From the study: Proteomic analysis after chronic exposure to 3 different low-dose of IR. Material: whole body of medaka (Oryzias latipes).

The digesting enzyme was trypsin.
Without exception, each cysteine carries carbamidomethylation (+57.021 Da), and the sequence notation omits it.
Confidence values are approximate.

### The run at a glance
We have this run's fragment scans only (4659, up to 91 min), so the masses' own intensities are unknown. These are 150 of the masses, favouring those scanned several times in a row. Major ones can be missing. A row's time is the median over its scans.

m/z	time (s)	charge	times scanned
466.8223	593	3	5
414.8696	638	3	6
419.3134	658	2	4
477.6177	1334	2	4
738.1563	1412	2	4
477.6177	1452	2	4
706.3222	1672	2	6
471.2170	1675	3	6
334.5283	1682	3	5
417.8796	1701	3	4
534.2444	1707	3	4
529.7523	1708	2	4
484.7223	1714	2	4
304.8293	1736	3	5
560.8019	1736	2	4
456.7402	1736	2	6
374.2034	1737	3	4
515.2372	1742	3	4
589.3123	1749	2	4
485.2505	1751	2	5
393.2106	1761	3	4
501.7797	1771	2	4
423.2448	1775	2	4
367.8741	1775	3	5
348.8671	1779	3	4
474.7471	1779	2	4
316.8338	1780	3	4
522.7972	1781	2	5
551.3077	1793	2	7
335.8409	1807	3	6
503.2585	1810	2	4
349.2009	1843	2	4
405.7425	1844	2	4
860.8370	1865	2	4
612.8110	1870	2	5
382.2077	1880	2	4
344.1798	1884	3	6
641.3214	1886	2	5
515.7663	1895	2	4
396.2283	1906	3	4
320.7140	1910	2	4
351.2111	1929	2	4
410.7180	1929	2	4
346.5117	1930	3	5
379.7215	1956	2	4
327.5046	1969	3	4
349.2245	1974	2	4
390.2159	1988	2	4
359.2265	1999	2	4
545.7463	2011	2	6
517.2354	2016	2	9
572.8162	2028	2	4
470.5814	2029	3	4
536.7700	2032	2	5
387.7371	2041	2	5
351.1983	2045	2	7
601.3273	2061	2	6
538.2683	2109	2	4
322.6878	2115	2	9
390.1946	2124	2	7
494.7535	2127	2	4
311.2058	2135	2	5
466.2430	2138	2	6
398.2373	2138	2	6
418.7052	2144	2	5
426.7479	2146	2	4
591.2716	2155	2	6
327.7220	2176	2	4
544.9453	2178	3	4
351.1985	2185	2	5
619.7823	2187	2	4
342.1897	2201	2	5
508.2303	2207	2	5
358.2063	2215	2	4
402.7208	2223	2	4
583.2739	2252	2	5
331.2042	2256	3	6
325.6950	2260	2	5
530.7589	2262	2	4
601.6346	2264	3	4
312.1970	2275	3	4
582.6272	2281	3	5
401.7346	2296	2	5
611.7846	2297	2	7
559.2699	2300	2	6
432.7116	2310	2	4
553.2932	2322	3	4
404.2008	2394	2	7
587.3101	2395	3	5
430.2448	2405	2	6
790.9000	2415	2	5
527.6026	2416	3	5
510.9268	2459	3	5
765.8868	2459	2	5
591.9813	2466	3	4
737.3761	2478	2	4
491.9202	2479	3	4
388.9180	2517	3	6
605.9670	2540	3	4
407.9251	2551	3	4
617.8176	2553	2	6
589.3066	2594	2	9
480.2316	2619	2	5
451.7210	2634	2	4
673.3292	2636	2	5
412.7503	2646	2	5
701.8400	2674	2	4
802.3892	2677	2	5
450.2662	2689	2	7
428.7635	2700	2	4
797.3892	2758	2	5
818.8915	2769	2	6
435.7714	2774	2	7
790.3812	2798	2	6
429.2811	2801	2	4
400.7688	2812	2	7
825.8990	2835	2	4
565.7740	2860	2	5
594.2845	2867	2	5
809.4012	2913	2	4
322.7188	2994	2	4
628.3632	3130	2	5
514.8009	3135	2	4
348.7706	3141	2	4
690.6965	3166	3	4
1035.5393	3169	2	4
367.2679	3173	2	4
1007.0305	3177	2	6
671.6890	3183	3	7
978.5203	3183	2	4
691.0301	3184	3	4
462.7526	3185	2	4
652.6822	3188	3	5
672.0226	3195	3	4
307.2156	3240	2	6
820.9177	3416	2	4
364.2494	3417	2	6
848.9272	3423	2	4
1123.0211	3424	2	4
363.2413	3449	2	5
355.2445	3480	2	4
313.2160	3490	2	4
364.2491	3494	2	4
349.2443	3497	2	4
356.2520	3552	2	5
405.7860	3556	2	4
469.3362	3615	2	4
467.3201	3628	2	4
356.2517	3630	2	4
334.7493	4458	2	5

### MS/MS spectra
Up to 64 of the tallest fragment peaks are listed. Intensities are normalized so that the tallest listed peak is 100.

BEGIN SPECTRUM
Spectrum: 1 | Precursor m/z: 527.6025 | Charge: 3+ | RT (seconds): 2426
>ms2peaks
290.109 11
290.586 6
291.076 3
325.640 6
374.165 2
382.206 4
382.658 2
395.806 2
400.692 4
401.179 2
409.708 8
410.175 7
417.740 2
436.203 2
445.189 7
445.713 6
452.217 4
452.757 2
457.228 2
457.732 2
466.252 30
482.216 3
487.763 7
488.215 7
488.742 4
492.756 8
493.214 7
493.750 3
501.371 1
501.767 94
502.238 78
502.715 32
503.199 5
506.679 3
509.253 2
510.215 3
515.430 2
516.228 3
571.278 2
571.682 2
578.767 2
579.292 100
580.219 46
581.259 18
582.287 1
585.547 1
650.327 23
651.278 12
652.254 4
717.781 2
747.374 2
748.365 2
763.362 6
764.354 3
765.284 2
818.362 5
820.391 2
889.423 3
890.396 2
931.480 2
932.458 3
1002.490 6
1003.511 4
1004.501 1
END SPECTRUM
Shortlist:
#1 M[Oxidation]QKEITALAPSTM[Oxidation]K (80%)
#2 MQKEITSLAPSTM[Oxidation]K (5%)
More than one peptide fits the precursor and some of the fragments.
Identified fragments under the best match:
482.216  y4
579.292  y5
650.327  y6
382.206  y7 2+
747.374  b6
409.708  b7 2+
931.480  b8
466.252  b8 2+
1002.490  b9
501.767  b9 2+
516.228  b4-NH3
400.692  b7-H2O 2+
401.179  b7-NH3 2+
457.228  b8-H2O 2+
457.732  b8-NH3 2+
492.756  b9-H2O 2+
748.365  b6 iso1

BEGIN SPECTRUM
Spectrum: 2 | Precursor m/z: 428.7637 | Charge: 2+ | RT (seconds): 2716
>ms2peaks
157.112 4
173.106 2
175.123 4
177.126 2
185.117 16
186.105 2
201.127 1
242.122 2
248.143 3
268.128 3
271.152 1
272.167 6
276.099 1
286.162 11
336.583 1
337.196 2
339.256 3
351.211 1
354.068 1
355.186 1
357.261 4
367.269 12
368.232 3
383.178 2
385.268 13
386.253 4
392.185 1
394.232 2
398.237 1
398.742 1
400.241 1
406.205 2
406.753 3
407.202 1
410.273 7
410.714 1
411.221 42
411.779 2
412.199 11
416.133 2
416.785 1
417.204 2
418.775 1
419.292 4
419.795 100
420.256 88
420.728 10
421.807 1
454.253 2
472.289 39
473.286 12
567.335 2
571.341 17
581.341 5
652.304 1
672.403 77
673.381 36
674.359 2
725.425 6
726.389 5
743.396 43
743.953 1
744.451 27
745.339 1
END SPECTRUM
Shortlist:
#1 LASLSPLR (95%)
Identified fragments:
175.123  y1
385.268  y3
272.167  b3
472.289  b5
157.112  y1-H2O
368.232  y3-NH3
420.256  parent-NH3 2+
473.286  b5 iso1

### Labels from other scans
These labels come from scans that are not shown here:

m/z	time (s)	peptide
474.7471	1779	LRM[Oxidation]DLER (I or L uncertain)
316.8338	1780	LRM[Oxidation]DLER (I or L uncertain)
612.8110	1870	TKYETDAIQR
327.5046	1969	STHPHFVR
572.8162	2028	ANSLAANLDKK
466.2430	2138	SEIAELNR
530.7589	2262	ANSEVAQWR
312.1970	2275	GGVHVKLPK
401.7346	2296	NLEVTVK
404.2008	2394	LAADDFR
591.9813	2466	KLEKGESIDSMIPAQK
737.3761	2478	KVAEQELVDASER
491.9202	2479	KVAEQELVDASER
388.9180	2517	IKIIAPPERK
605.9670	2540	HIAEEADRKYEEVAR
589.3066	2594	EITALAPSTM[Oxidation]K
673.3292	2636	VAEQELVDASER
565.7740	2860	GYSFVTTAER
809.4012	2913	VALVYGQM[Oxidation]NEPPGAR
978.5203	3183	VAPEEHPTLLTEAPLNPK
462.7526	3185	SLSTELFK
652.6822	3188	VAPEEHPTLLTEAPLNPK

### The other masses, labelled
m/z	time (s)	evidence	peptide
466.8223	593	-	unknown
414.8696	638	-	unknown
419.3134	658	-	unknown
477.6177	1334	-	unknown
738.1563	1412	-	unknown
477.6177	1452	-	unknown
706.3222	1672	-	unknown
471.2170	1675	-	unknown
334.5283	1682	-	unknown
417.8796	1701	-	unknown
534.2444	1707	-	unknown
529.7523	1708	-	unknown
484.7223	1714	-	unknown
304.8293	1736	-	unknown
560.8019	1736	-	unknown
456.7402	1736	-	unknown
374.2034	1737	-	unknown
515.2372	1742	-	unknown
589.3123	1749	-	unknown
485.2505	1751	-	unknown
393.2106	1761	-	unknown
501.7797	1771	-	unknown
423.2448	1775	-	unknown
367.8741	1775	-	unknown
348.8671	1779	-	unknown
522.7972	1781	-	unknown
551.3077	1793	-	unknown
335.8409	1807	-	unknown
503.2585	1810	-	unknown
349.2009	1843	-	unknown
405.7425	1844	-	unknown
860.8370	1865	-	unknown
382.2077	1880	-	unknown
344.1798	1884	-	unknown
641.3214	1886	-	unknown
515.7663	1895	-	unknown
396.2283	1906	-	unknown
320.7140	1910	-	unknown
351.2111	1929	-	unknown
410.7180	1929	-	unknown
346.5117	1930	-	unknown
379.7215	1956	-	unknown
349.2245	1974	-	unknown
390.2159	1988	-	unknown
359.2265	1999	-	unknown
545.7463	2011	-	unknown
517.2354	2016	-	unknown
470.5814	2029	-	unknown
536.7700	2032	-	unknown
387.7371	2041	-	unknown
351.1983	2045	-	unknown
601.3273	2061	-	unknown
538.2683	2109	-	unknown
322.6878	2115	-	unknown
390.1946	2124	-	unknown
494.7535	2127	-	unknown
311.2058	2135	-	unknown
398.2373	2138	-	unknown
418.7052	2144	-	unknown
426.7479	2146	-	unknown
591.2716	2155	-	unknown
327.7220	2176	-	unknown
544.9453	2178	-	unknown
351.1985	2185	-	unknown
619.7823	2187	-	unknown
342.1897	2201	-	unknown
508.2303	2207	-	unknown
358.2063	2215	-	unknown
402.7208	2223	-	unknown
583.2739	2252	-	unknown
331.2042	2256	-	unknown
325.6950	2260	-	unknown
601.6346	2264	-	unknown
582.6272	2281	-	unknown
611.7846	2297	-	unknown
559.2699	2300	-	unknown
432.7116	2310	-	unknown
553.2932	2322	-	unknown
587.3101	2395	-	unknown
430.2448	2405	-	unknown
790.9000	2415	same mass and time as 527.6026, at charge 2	M[Oxidation]QKEITALAPSTM[Oxidation]K (uncertain)
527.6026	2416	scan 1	M[Oxidation]QKEITALAPSTM[Oxidation]K (uncertain)
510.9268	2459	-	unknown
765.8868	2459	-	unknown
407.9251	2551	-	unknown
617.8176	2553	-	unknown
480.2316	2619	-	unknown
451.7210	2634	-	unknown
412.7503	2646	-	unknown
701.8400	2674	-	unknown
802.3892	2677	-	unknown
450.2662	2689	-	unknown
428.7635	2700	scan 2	LASLSPLR
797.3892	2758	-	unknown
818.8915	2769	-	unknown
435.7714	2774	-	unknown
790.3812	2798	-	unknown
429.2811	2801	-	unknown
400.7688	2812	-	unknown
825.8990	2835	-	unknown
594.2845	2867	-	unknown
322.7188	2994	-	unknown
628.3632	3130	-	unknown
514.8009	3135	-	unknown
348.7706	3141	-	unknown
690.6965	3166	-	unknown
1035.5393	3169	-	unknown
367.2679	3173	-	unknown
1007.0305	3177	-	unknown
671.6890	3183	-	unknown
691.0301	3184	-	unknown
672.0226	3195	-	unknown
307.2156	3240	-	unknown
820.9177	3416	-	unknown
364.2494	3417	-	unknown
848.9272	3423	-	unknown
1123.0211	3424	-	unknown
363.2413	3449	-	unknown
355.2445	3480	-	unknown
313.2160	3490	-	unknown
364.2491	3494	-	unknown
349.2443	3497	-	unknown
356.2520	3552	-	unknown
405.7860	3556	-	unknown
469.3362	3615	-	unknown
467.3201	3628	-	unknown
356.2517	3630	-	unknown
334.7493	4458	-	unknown